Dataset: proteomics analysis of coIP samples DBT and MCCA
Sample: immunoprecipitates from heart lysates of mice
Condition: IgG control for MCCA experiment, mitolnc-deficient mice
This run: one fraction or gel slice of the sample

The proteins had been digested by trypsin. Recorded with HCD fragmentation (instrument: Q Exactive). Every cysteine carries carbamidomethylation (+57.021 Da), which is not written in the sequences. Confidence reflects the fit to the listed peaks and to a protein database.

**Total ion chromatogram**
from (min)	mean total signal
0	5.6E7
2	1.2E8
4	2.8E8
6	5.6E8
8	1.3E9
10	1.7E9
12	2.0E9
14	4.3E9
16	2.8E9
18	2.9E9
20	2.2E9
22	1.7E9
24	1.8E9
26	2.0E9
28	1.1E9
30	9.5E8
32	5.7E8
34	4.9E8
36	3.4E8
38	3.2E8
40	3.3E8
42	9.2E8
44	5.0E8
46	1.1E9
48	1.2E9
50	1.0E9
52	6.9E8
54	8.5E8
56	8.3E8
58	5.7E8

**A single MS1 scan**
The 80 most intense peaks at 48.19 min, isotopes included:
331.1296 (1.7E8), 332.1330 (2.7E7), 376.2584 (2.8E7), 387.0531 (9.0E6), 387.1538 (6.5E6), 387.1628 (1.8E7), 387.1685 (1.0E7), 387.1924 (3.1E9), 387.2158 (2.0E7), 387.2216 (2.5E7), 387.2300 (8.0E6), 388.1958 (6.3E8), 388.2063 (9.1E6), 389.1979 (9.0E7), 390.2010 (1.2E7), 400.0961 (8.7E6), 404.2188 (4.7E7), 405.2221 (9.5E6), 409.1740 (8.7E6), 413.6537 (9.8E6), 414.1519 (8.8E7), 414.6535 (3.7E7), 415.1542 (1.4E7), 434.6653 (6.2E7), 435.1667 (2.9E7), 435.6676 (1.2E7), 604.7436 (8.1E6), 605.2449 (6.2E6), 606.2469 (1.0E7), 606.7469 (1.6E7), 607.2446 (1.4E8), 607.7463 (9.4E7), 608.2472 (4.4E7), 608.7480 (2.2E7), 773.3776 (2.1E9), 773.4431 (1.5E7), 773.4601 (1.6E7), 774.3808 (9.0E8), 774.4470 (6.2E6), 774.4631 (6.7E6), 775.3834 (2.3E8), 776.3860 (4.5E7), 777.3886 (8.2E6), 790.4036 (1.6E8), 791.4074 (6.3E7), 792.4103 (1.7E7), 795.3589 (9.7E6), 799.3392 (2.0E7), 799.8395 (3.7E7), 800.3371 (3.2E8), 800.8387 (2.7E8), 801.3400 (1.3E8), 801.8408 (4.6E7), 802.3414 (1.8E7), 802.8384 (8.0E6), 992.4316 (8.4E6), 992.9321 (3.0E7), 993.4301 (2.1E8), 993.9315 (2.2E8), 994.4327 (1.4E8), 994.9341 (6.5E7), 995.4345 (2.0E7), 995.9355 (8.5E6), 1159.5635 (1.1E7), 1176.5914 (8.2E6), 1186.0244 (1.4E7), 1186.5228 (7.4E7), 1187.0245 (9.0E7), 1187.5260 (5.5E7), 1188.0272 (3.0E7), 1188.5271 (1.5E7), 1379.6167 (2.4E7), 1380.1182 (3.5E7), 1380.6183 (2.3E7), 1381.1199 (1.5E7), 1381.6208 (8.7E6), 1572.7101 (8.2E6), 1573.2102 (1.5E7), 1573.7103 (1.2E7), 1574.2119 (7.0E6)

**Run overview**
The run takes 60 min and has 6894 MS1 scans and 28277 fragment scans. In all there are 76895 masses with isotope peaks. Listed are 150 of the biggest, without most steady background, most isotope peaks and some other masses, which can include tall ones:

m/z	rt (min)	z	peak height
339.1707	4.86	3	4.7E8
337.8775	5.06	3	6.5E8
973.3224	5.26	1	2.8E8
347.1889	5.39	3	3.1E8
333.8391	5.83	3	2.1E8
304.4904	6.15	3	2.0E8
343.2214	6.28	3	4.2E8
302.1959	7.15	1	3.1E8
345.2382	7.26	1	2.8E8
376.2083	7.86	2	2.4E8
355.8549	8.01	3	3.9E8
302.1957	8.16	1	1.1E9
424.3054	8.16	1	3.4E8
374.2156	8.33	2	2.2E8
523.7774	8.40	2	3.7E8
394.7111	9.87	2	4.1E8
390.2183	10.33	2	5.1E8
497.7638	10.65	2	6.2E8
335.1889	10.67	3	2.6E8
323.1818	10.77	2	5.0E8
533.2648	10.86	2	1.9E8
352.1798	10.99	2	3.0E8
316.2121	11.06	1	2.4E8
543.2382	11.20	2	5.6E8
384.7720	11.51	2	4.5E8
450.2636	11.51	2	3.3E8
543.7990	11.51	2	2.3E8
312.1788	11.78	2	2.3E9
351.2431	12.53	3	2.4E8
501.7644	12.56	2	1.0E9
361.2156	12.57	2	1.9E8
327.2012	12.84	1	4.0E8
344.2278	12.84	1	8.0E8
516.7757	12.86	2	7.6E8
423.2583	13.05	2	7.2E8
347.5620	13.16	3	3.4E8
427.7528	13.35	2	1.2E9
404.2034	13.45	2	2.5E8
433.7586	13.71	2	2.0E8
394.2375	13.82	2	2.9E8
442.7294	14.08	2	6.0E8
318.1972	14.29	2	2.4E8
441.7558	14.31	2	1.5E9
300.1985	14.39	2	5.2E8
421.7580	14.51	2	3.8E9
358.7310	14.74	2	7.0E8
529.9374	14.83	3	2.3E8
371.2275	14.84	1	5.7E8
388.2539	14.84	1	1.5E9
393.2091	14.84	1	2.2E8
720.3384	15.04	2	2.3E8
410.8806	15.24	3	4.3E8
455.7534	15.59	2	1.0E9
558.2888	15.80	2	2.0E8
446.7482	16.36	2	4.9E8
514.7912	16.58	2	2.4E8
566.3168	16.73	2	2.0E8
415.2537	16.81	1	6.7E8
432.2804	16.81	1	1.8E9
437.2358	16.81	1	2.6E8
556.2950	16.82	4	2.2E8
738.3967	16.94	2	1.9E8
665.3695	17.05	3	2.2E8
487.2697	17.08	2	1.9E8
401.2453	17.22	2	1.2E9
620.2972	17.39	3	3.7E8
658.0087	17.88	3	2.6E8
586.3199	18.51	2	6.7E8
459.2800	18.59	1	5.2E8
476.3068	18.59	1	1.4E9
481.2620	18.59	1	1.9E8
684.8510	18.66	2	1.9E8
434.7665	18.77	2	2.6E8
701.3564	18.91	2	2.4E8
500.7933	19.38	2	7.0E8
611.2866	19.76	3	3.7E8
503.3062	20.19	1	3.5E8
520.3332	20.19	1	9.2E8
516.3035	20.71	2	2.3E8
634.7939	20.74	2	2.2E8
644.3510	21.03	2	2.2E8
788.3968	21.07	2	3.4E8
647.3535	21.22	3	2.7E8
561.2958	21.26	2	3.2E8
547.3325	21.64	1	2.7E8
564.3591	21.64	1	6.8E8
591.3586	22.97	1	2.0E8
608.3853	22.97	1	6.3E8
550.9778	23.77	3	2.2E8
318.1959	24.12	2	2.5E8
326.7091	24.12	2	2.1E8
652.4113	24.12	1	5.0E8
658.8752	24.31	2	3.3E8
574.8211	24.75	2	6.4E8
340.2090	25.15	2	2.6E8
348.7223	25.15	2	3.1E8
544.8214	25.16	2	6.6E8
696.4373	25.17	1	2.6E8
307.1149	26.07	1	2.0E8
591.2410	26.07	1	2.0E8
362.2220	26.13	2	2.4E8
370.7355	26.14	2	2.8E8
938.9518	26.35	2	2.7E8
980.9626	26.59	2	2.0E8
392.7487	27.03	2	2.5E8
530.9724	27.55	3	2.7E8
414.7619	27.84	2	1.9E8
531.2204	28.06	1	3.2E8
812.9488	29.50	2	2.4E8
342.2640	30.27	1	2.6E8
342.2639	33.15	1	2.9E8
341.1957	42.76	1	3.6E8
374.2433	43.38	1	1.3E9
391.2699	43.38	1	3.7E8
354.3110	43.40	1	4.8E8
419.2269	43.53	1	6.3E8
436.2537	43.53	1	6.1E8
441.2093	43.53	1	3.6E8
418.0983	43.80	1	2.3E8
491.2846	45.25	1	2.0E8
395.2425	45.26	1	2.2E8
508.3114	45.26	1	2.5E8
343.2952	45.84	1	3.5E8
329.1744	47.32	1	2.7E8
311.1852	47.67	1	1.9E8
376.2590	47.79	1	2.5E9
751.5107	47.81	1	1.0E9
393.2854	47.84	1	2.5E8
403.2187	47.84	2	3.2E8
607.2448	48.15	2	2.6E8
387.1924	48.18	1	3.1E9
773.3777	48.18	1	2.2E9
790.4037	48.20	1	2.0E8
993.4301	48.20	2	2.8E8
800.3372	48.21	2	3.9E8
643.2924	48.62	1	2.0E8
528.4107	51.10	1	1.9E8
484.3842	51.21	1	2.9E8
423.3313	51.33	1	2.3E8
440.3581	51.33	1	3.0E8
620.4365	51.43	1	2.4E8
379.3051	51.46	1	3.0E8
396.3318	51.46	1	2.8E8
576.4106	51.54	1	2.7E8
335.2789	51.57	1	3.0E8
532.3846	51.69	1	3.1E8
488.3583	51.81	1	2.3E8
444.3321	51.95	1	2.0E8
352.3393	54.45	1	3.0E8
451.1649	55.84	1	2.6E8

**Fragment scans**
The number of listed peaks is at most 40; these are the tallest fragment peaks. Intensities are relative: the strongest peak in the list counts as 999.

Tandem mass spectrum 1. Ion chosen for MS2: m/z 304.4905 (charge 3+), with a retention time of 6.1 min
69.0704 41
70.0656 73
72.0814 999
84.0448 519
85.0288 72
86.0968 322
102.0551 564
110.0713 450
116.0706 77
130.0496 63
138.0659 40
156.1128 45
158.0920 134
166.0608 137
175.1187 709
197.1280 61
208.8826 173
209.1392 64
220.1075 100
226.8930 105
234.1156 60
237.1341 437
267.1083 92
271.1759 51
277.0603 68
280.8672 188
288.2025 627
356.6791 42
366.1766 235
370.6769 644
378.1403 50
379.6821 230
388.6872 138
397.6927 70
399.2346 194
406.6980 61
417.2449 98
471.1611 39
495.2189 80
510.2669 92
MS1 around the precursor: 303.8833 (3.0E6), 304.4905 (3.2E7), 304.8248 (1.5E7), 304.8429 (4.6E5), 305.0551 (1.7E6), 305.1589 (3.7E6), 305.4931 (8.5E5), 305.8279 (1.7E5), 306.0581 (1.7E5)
Fragment assignments:
175.1187	y1 +R
288.2025	y2 +I
417.2449	y3 +E
406.6980	y6^2 +HEE
237.1341	b2 +VH
366.1766	b3 +E
495.2189	b4 +E
158.0920	y1-17
271.1759	y2-17
399.2346	y3-18
397.6927	y6-18^2
209.1392	a2
267.1083	int. HE
72.0814	immonium V
84.0448	immonium E-18
86.0968	immonium L/I
102.0551	immonium E
110.0713	immonium H
Hits:
  VHEEEIR	secure

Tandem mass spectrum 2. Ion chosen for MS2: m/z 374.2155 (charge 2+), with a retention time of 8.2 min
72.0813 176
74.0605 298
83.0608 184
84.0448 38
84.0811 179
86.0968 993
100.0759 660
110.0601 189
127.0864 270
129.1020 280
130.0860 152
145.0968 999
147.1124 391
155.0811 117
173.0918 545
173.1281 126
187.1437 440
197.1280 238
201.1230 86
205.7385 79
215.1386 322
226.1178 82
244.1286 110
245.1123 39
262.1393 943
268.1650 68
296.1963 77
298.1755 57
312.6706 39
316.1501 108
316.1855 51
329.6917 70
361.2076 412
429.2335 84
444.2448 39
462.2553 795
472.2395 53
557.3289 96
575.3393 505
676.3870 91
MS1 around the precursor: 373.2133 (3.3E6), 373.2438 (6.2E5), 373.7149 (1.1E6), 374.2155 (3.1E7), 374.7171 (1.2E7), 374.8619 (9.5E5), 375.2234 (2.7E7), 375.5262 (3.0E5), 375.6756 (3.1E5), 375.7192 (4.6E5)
Fragment assignments:
147.1124	y1 +K
262.1393	y2 +D
361.2076	y3 +V
462.2553	y4 +T
575.3393	y5 +L
676.3870	y6 +T
173.0918	b2 +AT
129.1020	y1-18
130.0860	y1-17
244.1286	y2-18
245.1123	y2-17
444.2448	y4-18
557.3289	y5-18
329.6917	y6-18^2
155.0811	b2-18
268.1650	b3-18
145.0968	a2
173.1281	int. TV-28
187.1437	int. TL-28
197.1280	int. TL-18
201.1230	int. TV
215.1386	int. TL
298.1755	int. TLT-18
316.1501	int. TVD
316.1855	int. TLT
429.2335	int. LTVD
72.0813	immonium V
74.0605	immonium T
84.0811	immonium K-17
86.0968	immonium L/I
Hits:
  ATLTVDK	secure

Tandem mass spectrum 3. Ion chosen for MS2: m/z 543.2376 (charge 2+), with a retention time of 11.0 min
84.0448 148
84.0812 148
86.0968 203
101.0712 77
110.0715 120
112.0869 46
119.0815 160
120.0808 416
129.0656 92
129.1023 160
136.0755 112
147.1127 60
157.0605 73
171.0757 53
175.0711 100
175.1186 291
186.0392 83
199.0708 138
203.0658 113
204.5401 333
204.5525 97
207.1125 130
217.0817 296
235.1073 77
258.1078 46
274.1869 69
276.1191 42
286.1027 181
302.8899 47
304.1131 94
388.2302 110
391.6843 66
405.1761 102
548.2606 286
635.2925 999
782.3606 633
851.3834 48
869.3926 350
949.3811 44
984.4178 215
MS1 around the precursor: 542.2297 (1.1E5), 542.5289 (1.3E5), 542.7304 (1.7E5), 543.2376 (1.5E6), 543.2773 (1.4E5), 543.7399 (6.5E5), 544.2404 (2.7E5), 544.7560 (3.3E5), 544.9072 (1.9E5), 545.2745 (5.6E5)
Fragment assignments:
175.1186	y1 +R
274.1869	y2 +V
388.2302	y3 +N
548.2606	y4 +C
635.2925	y5 +S
782.3606	y6 +F
391.6843	y6^2
869.3926	y7 +S
984.4178	y8 +D
217.0817	b2 +TD
304.1131	b3 +S
851.3834	y7-18
199.0708	b2-18
286.1027	b3-18
276.1191	a3
175.0711	int. DS-28
203.0658	int. DS
207.1125	int. SF-28
235.1073	int. SF
112.0869	immonium R-17
120.0808	immonium F
Hits:
  TDSFSCNVR	secure

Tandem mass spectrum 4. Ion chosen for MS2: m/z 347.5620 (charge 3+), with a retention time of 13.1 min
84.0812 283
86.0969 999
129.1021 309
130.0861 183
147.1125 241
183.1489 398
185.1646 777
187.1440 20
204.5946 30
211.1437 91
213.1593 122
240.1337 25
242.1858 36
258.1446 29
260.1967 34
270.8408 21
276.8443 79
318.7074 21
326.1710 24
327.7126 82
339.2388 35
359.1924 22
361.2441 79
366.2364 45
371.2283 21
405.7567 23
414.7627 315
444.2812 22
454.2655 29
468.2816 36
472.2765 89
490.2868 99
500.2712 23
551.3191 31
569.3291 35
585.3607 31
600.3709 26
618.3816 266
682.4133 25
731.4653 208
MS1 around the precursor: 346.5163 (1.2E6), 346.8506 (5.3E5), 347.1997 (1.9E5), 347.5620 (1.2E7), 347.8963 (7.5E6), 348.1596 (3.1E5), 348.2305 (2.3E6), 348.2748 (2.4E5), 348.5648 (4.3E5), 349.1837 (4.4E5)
Fragment assignments:
147.1125	y1 +K
260.1967	y2 +I
361.2441	y3 +T
490.2868	y4 +E
618.3816	y5 +K
731.4653	y6 +L
366.2364	y6^2
414.7627	y7^2 +P
276.8443	y7^3
213.1593	b2 +LV
129.1021	y1-18
130.0861	y1-17
242.1858	y2-18
472.2765	y4-18
600.3709	y5-18
405.7567	y7-18^2
185.1646	a2
183.1489	int. PL-28
211.1437	int. PL
240.1337	int. KE-18
258.1446	int. KE
339.2388	int. PLK
359.1924	int. KET
371.2283	int. LKE
468.2816	int. PLKE
569.3291	int. PLKET
682.4133	int. PLKETI
84.0812	immonium K-17
86.0969	immonium L/I
Hits:
  LVPLKETIK	secure

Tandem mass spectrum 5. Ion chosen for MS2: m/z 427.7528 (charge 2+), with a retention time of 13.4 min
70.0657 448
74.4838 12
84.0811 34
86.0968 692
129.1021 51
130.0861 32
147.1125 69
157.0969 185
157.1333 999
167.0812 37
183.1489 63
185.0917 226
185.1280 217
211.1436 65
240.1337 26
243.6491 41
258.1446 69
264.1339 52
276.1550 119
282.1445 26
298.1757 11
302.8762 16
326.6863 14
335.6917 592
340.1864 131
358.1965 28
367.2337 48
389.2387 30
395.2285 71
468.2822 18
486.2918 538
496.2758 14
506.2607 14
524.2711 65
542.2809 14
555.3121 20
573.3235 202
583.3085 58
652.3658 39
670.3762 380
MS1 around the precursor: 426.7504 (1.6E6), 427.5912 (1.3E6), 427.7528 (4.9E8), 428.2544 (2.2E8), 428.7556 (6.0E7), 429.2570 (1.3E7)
Fragment assignments:
147.1125	y1 +K
276.1550	y2 +E
389.2387	y3 +I
486.2918	y4 +P
243.6491	y4^2
573.3235	y5 +S
670.3762	y6 +P
335.6917	y6^2
185.1280	b2 +AL
129.1021	y1-18
130.0861	y1-17
258.1446	y2-18
468.2822	y4-18
555.3121	y5-18
652.3658	y6-18
326.6863	y6-18^2
157.1333	a2
157.0969	int. PS-28
167.0812	int. PS-18
183.1489	int. LP-28
185.0917	int. PS
211.1436	int. LP
264.1339	int. PSP-18
282.1445	int. PSP
298.1757	int. LPS
340.1864	int. PIE
395.2285	int. LPSP
524.2711	int. PSPIE
70.0657	immonium P
84.0811	immonium K-17
86.0968	immonium L/I
Hits:
  ALPSPIEK	secure

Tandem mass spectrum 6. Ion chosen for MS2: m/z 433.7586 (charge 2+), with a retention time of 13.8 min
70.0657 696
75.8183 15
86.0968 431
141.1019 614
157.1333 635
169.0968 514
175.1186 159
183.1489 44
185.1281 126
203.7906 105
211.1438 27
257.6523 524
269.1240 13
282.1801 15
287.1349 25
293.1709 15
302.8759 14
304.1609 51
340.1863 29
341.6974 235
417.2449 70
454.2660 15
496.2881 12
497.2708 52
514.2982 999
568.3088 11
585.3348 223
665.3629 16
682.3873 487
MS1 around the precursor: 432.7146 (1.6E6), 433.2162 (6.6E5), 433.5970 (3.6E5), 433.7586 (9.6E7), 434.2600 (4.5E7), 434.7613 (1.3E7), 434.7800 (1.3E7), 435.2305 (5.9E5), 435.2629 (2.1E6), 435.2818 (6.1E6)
Fragment assignments:
175.1186	y1 +R
304.1609	y2 +E
417.2449	y3 +I
514.2982	y4 +P
257.6523	y4^2
585.3348	y5 +A
293.1709	y5^2
682.3873	y6 +P
341.6974	y6^2
185.1281	b2 +AL
282.1801	b3 +P
287.1349	y2-17
496.2881	y4-18
497.2708	y4-17
568.3088	y5-17
665.3629	y6-17
157.1333	a2
141.1019	int. PA-28
169.0968	int. PA
183.1489	int. LP-28
211.1438	int. LP
340.1863	int. PIE
70.0657	immonium P
86.0968	immonium L/I
Hits:
  ALPAPIER	secure

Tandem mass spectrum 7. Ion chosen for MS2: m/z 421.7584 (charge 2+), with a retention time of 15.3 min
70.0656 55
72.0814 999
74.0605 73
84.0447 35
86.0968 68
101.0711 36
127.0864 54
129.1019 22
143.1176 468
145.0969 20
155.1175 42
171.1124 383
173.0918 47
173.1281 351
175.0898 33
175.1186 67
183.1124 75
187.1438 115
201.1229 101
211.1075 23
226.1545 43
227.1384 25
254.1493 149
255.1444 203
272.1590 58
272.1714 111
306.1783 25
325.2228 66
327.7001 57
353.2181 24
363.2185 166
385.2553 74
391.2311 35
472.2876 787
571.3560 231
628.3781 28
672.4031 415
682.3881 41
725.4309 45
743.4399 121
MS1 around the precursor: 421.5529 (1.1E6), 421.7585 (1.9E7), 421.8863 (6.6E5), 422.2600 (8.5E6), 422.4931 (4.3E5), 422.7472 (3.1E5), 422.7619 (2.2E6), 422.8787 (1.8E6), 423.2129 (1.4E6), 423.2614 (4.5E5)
Fragment assignments:
175.1186	y1 +R
272.1714	y2 +P
385.2553	y3 +L
472.2876	y4 +S
672.4031	y6 +TV
743.4399	y7 +A
171.1124	b2 +VA
272.1590	b3 +T
255.1444	y2-17
327.7001	y6-18^2
725.4309	y7-18
363.2185	y7-18^2
254.1493	b3-18
353.2181	b4-18
143.1176	a2
145.0969	int. AT-28
173.0918	int. AT
173.1281	int. TV-28
183.1124	int. TV-18
201.1229	int. TV
70.0656	immonium P
72.0814	immonium V
74.0605	immonium T
86.0968	immonium L/I
Hits:
  VATVSLPR	secure

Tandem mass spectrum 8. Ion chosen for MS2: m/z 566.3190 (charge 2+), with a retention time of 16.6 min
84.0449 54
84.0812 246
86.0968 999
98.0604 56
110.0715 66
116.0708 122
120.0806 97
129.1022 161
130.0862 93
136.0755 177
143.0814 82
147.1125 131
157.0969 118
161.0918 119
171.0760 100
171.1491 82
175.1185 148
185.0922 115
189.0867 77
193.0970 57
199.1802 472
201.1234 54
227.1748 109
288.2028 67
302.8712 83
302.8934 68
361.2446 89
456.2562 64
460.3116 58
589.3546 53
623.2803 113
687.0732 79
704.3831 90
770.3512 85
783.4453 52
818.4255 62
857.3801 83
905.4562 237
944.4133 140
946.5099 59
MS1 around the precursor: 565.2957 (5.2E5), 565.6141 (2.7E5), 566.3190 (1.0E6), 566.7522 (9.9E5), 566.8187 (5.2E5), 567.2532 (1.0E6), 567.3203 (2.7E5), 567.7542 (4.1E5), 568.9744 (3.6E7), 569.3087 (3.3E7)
Fragment assignments:
147.1125	y1 +K
361.2446	y3 +TI
460.3116	y4 +V
589.3546	y5 +E
704.3831	y6 +D
818.4255	y7 +N
905.4562	y8 +S
227.1748	b2 +LL
129.1022	y1-18
130.0862	y1-17
199.1802	a2
201.1234	int. LS
84.0449	immonium E-18
84.0812	immonium K-17
86.0968	immonium L/I
Hits:
  LLSNDEVTIK	secure

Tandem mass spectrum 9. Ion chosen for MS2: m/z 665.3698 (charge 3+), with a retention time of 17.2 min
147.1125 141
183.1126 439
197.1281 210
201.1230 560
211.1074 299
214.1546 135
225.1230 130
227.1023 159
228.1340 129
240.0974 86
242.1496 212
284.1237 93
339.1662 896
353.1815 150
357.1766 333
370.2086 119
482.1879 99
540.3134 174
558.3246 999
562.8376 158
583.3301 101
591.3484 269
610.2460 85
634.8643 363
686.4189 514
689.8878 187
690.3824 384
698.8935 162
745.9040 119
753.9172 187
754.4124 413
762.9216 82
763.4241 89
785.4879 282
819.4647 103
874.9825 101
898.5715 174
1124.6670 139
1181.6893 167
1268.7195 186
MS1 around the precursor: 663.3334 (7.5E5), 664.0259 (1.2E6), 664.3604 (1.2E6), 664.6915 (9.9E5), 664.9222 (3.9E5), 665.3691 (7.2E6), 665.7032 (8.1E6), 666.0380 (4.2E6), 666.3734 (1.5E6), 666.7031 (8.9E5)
Fragment assignments:
147.1125	y1 +K
558.3246	y6
686.4189	y7 +K
785.4879	y8 +V
898.5715	y9 +L
1124.6670	y11 +PE
562.8376	y11^2
1181.6893	y12 +G
591.3484	y12^2
1268.7195	y13 +S
634.8643	y13^2
698.8935	y14^2 +Q
762.9216	y15^2 +Q
819.4647	y16^2 +L
357.1766	b3 +EVQ
540.3134	y6-18
689.8878	y14-18^2
690.3824	y14-17^2
753.9172	y15-18^2
754.4124	y15-17^2
874.9825	y17-17^2
211.1074	b2-18
339.1662	b3-18
201.1230	a2
214.1546	int. QL-28
227.1023	int. PE
228.1340	int. VQ
242.1496	int. QL
284.1237	int. GPE
370.2086	int. QLQ
763.4241	y15^2 13C
Hits:
  EVQLQQSGPELVKPGASVK	secure

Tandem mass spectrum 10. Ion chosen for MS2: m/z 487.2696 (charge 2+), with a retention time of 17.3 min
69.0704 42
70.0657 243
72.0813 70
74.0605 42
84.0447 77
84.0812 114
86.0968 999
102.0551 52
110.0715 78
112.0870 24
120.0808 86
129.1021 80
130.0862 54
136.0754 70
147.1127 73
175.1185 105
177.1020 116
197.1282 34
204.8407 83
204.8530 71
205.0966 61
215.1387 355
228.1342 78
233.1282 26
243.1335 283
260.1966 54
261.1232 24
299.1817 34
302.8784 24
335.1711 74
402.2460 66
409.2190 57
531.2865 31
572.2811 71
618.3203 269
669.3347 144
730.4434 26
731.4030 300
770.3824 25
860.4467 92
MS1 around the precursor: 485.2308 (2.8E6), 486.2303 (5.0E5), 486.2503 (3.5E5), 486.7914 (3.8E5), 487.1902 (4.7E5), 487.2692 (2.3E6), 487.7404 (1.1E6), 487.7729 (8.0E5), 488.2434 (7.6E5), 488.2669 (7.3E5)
Fragment assignments:
175.1185	y1 +R
402.2460	y3 +LN
531.2865	y4 +E
618.3203	y5 +S
731.4030	y6 +I
860.4467	y7 +E
243.1335	b2 +IE
215.1387	a2
228.1342	int. LN
84.0447	immonium E-18
86.0968	immonium L/I
102.0551	immonium E
112.0870	immonium R-17
Hits:
  IEISELNR	secure

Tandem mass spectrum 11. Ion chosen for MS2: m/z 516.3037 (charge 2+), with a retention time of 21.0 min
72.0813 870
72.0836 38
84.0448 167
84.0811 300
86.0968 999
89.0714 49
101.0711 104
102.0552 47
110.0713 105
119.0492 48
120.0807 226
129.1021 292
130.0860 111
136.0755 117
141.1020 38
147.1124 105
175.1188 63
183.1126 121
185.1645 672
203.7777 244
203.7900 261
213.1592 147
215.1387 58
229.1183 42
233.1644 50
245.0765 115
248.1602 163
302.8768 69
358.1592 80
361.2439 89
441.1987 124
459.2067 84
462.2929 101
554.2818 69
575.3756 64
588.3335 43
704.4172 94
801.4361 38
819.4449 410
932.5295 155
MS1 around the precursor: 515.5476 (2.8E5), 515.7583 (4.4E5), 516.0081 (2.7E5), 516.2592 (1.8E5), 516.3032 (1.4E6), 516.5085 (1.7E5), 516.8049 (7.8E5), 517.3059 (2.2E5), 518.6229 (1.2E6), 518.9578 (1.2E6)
Fragment assignments:
147.1124	y1 +K
248.1602	y2 +T
361.2439	y3 +L
462.2929	y4 +T
575.3756	y5 +L
704.4172	y6 +E
819.4449	y7 +D
932.5295	y8 +L
213.1592	b2 +VL
129.1021	y1-18
130.0860	y1-17
801.4361	y7-18
185.1645	a2
215.1387	int. LT
229.1183	int. LD
245.0765	int. DE
358.1592	int. LDE
459.2067	int. DELT
72.0813	immonium V
84.0448	immonium E-18
84.0811	immonium K-17
86.0968	immonium L/I
102.0552	immonium E
Hits:
  VLDELTLTK	secure

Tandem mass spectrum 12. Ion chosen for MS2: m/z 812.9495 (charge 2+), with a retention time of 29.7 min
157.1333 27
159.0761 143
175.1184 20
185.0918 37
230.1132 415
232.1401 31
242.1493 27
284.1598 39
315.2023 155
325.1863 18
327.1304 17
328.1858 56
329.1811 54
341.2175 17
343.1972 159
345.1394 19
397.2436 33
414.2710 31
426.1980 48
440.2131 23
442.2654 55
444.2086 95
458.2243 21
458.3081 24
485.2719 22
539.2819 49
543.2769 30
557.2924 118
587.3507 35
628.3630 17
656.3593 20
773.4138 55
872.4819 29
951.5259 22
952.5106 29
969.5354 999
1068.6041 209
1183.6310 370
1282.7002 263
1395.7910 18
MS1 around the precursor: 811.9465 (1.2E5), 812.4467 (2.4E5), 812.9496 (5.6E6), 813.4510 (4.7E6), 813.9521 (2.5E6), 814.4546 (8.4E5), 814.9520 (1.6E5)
Fragment assignments:
175.1184	y1 +R
232.1401	y2 +G
458.3081	y4 +LL
587.3507	y5 +E
773.4138	y7 +GE
872.4819	y8 +V
969.5354	y9 +P
485.2719	y9^2
1068.6041	y10 +V
1183.6310	y11 +D
1282.7002	y12 +V
1395.7910	y13 +I
159.0761	b2 +TG
230.1132	b3 +A
343.1972	b4 +I
442.2654	b5 +V
557.2924	b6 +D
656.3593	b7 +V
951.5259	y9-18
952.5106	y9-17
325.1863	b4-18
539.2819	b6-18
315.2023	a4
414.2710	a5
628.3630	a7
242.1493	int. GAI
328.1858	int. IVD
341.2175	int. GAIV
Hits:
  TGAIVDVPVGEELLGR	secure

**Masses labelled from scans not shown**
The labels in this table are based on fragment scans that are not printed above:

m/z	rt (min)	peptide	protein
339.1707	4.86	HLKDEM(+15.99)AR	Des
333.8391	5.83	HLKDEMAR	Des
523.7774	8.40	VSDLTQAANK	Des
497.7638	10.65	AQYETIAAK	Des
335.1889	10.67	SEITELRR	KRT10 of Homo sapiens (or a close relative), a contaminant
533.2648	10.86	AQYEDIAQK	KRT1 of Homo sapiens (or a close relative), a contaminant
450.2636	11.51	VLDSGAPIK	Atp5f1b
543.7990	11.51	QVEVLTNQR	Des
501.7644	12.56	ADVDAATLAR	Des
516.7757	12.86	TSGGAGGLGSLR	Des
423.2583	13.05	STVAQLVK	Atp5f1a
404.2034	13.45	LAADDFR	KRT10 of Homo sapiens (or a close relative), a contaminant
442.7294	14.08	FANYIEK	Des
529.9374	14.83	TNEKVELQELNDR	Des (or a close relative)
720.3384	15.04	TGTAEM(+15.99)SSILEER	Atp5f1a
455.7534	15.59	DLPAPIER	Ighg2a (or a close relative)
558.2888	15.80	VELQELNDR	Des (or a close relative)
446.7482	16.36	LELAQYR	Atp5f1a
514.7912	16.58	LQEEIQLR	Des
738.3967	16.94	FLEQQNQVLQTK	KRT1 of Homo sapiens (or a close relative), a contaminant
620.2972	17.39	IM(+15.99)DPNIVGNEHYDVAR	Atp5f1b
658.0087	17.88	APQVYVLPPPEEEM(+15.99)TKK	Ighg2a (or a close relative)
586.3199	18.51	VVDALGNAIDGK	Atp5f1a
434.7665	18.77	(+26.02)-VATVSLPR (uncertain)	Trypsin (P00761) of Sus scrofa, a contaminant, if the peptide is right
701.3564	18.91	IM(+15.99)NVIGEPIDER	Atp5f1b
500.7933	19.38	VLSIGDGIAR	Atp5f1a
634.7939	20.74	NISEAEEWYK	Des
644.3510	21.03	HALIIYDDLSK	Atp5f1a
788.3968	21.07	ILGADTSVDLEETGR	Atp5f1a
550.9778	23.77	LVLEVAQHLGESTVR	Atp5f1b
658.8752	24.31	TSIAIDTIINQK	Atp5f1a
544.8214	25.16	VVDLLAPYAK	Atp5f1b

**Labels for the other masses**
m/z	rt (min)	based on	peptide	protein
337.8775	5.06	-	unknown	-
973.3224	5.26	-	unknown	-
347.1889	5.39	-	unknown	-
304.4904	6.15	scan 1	VHEEEIR	Des
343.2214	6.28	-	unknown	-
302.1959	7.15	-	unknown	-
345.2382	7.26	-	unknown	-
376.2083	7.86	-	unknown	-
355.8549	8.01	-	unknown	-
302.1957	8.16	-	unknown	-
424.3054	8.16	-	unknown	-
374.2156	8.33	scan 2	ATLTVDK	Igh (or a close relative)
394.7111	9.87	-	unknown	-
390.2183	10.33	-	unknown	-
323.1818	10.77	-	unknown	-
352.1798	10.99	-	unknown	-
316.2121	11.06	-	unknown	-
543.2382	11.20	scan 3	TDSFSCNVR	Ighg
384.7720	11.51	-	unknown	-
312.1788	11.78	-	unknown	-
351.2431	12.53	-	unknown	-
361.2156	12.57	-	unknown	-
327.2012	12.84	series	probably a PEG-type polymer or detergent, in a series with steps of C2H4O	-
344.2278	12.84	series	probably a PEG-type polymer or detergent, in a series with steps of C2H4O	-
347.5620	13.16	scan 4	LVPLKETIK	Atp5f1b
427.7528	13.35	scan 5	ALPSPIEK	Ig-like domain-containing protein (Q9D8L4)
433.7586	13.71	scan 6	ALPAPIER	a variant or close relative of Ighg2a
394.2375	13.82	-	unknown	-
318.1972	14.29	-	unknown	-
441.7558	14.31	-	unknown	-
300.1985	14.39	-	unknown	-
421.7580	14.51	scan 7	VATVSLPR	Trypsin (P00761) of Sus scrofa, a contaminant
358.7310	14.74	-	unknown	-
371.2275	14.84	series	probably a PEG-type polymer or detergent, in a series with steps of C2H4O	-
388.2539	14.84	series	probably a PEG-type polymer or detergent, in a series with steps of C2H4O	-
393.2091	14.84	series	probably a PEG-type polymer or detergent, in a series with steps of C2H4O	-
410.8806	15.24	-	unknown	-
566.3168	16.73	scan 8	LLSNDEVTIK	Tfg
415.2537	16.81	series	probably a PEG-type polymer or detergent, in a series with steps of C2H4O	-
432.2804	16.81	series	probably a PEG-type polymer or detergent, in a series with steps of C2H4O	-
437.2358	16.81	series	probably a PEG-type polymer or detergent, in a series with steps of C2H4O	-
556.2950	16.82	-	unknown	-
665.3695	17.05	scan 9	EVQLQQSGPELVKPGASVK	Igh (or a close relative)
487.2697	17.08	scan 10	IEISELNR	KRT1 of Homo sapiens (or a close relative), a contaminant
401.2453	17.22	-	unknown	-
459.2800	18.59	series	probably a PEG-type polymer or detergent, in a series with steps of C2H4O	-
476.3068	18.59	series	probably a PEG-type polymer or detergent, in a series with steps of C2H4O	-
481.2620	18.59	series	probably a PEG-type polymer or detergent, in a series with steps of C2H4O	-
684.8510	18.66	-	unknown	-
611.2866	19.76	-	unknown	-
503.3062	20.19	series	probably a PEG-type polymer or detergent, in a series with steps of C2H4O	-
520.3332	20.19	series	probably a PEG-type polymer or detergent, in a series with steps of C2H4O	-
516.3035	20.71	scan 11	VLDELTLTK	KRT10 of Homo sapiens (or a close relative), a contaminant
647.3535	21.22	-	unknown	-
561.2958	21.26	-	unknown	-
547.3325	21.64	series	probably a PEG-type polymer or detergent, in a series with steps of C2H4O	-
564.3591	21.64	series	probably a PEG-type polymer or detergent, in a series with steps of C2H4O	-
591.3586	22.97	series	probably a PEG-type polymer or detergent, in a series with steps of C2H4O	-
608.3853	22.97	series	probably a PEG-type polymer or detergent, in a series with steps of C2H4O	-
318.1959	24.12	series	probably a PEG-type polymer or detergent, in a series with steps of C2H4O	-
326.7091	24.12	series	probably a PEG-type polymer or detergent, in a series with steps of C2H4O	-
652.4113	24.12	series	probably a PEG-type polymer or detergent, in a series with steps of C2H4O	-
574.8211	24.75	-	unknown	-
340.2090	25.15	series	probably a PEG-type polymer or detergent, in a series with steps of C2H4O	-
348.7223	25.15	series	probably a PEG-type polymer or detergent, in a series with steps of C2H4O	-
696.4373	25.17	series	probably a PEG-type polymer or detergent, in a series with steps of C2H4O	-
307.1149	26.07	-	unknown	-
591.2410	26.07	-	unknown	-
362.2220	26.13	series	probably a PEG-type polymer or detergent, in a series with steps of C2H4O	-
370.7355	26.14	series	probably a PEG-type polymer or detergent, in a series with steps of C2H4O	-
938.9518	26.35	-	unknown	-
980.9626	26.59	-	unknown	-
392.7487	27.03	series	probably a PEG-type polymer or detergent, in a series with steps of C2H4O	-
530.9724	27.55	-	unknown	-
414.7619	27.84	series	probably a PEG-type polymer or detergent, in a series with steps of C2H4O	-
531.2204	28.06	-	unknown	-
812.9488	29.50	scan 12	TGAIVDVPVGEELLGR	Atp5f1a
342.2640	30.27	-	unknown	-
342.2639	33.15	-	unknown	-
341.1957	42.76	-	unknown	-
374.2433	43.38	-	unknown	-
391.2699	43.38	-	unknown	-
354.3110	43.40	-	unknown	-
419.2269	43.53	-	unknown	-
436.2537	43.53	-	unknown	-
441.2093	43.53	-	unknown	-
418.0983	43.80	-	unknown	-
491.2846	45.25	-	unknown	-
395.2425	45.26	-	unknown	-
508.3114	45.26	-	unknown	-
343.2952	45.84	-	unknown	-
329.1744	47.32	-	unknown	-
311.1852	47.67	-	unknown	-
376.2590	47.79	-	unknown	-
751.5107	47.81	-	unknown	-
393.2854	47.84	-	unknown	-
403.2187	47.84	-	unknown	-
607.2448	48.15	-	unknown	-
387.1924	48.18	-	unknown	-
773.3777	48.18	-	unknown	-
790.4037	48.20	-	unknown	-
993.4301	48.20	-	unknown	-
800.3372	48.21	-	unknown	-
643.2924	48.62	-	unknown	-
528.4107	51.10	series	probably a PEG-type polymer or detergent, in a series with steps of C2H4O	-
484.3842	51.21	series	probably a PEG-type polymer or detergent, in a series with steps of C2H4O	-
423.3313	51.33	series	probably a PEG-type polymer or detergent, in a series with steps of C2H4O	-
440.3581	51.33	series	probably a PEG-type polymer or detergent, in a series with steps of C2H4O	-
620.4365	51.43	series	probably a PEG-type polymer or detergent, in a series with steps of C2H4O	-
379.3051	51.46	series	probably a PEG-type polymer or detergent, in a series with steps of C2H4O	-
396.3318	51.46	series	probably a PEG-type polymer or detergent, in a series with steps of C2H4O	-
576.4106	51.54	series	probably a PEG-type polymer or detergent, in a series with steps of C2H4O	-
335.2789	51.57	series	probably a PEG-type polymer or detergent, in a series with steps of C2H4O	-
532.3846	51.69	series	probably a PEG-type polymer or detergent, in a series with steps of C2H4O	-
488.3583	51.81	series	probably a PEG-type polymer or detergent, in a series with steps of C2H4O	-
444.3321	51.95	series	probably a PEG-type polymer or detergent, in a series with steps of C2H4O	-
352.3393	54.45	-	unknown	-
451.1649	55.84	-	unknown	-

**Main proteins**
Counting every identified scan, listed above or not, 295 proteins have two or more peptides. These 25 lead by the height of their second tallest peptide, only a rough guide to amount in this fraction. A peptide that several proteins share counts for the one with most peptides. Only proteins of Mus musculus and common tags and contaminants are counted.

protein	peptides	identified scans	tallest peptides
Immunoglobulin heavy constant gamma 2A (Ighg2a, P01865) (or a close relative)	42	183	1.1E9 1.0E9 2.6E8
Desmin (Des, P31001)	61	269	1.0E9 7.6E8 6.2E8
ATP synthase F(1) complex subunit alpha, mitochondrial (Atp5f1a, Q03265)	65	282	7.2E8 7.0E8 6.7E8
ATP synthase F(1) complex catalytic subunit beta, mitochondrial (Atp5f1b, P56480)	42	267	6.6E8 5.2E8 4.2E8
Keratin, type I cytoskeletal 10 (KRT10, P13645, Homo sapiens), a common contaminant	38	109	4.6E8 2.6E8 2.5E8
Keratin, type II cytoskeletal 1 (KRT1, P04264, Homo sapiens), a common contaminant	46	143	1.9E8 1.9E8 1.9E8
Ig-like domain-containing protein (Q9D8L4)	26	105	1.2E9 1.8E8 1.6E8
Ighg protein (Ighg, Q91Z05)	19	93	5.6E8 1.7E8 1.2E8
TFG protein (Tfg, Q9Z1A1)	17	42	2.0E8 1.7E8 6.5E7
MAb 31C6 heavy chain (HC, A0A0B6VMB2)	22	64	2.3E8 1.3E8 7.8E7
Ig gamma-3 chain C region (P03987)	14	45	1.6E8 1.2E8 1.2E8
Vimentin (Vim, P20152)	48	122	1.5E8 1.1E8 9.3E7
ADP/ATP translocase 1 (Slc25a4, P48962)	19	38	1.1E8 1.0E8 8.3E7
Albumin (ALB, P02769, Bos taurus), a common contaminant	46	93	1.7E8 9.2E7 8.8E7
Keratin, type II cytoskeletal 2 epidermal (KRT2, P35908, Homo sapiens), a common contaminant	42	71	1.3E8 9.2E7 7.7E7
Trypsin (P00761, Sus scrofa), a common contaminant	11	63	3.8E9 7.9E7 1.4E7
Sarcalumenin (Srl, Q7TQ48)	28	69	1.0E8 7.5E7 5.2E7
Trifunctional enzyme subunit beta, mitochondrial (Hadhb, Q99JY0)	27	67	1.3E8 7.0E7 6.2E7
Myosin-6 (Myh6, Q02566)	106	187	8.4E7 6.8E7 5.0E7
Igh protein (Igh, Q58E61)	24	40	6.4E7 5.0E7 2.8E7
Elongation factor 1-alpha 2 (Eef1a2, P62631)	15	24	6.4E7 4.6E7 2.3E7
Very long-chain specific acyl-CoA dehydrogenase, mitochondrial (Acadvl, P50544)	38	64	5.8E7 4.1E7 2.3E7
Keratin, type I cytoskeletal 9 (KRT9, P35527, Homo sapiens), a common contaminant	30	63	1.1E8 4.1E7 3.5E7
Actin, alpha cardiac muscle 1 (Actc1, P68033) (or a close relative)	18	30	6.6E7 4.0E7 3.4E7
Tubulin beta-4B chain (Tubb4b, P68372)	25	62	5.4E7 3.7E7 3.2E7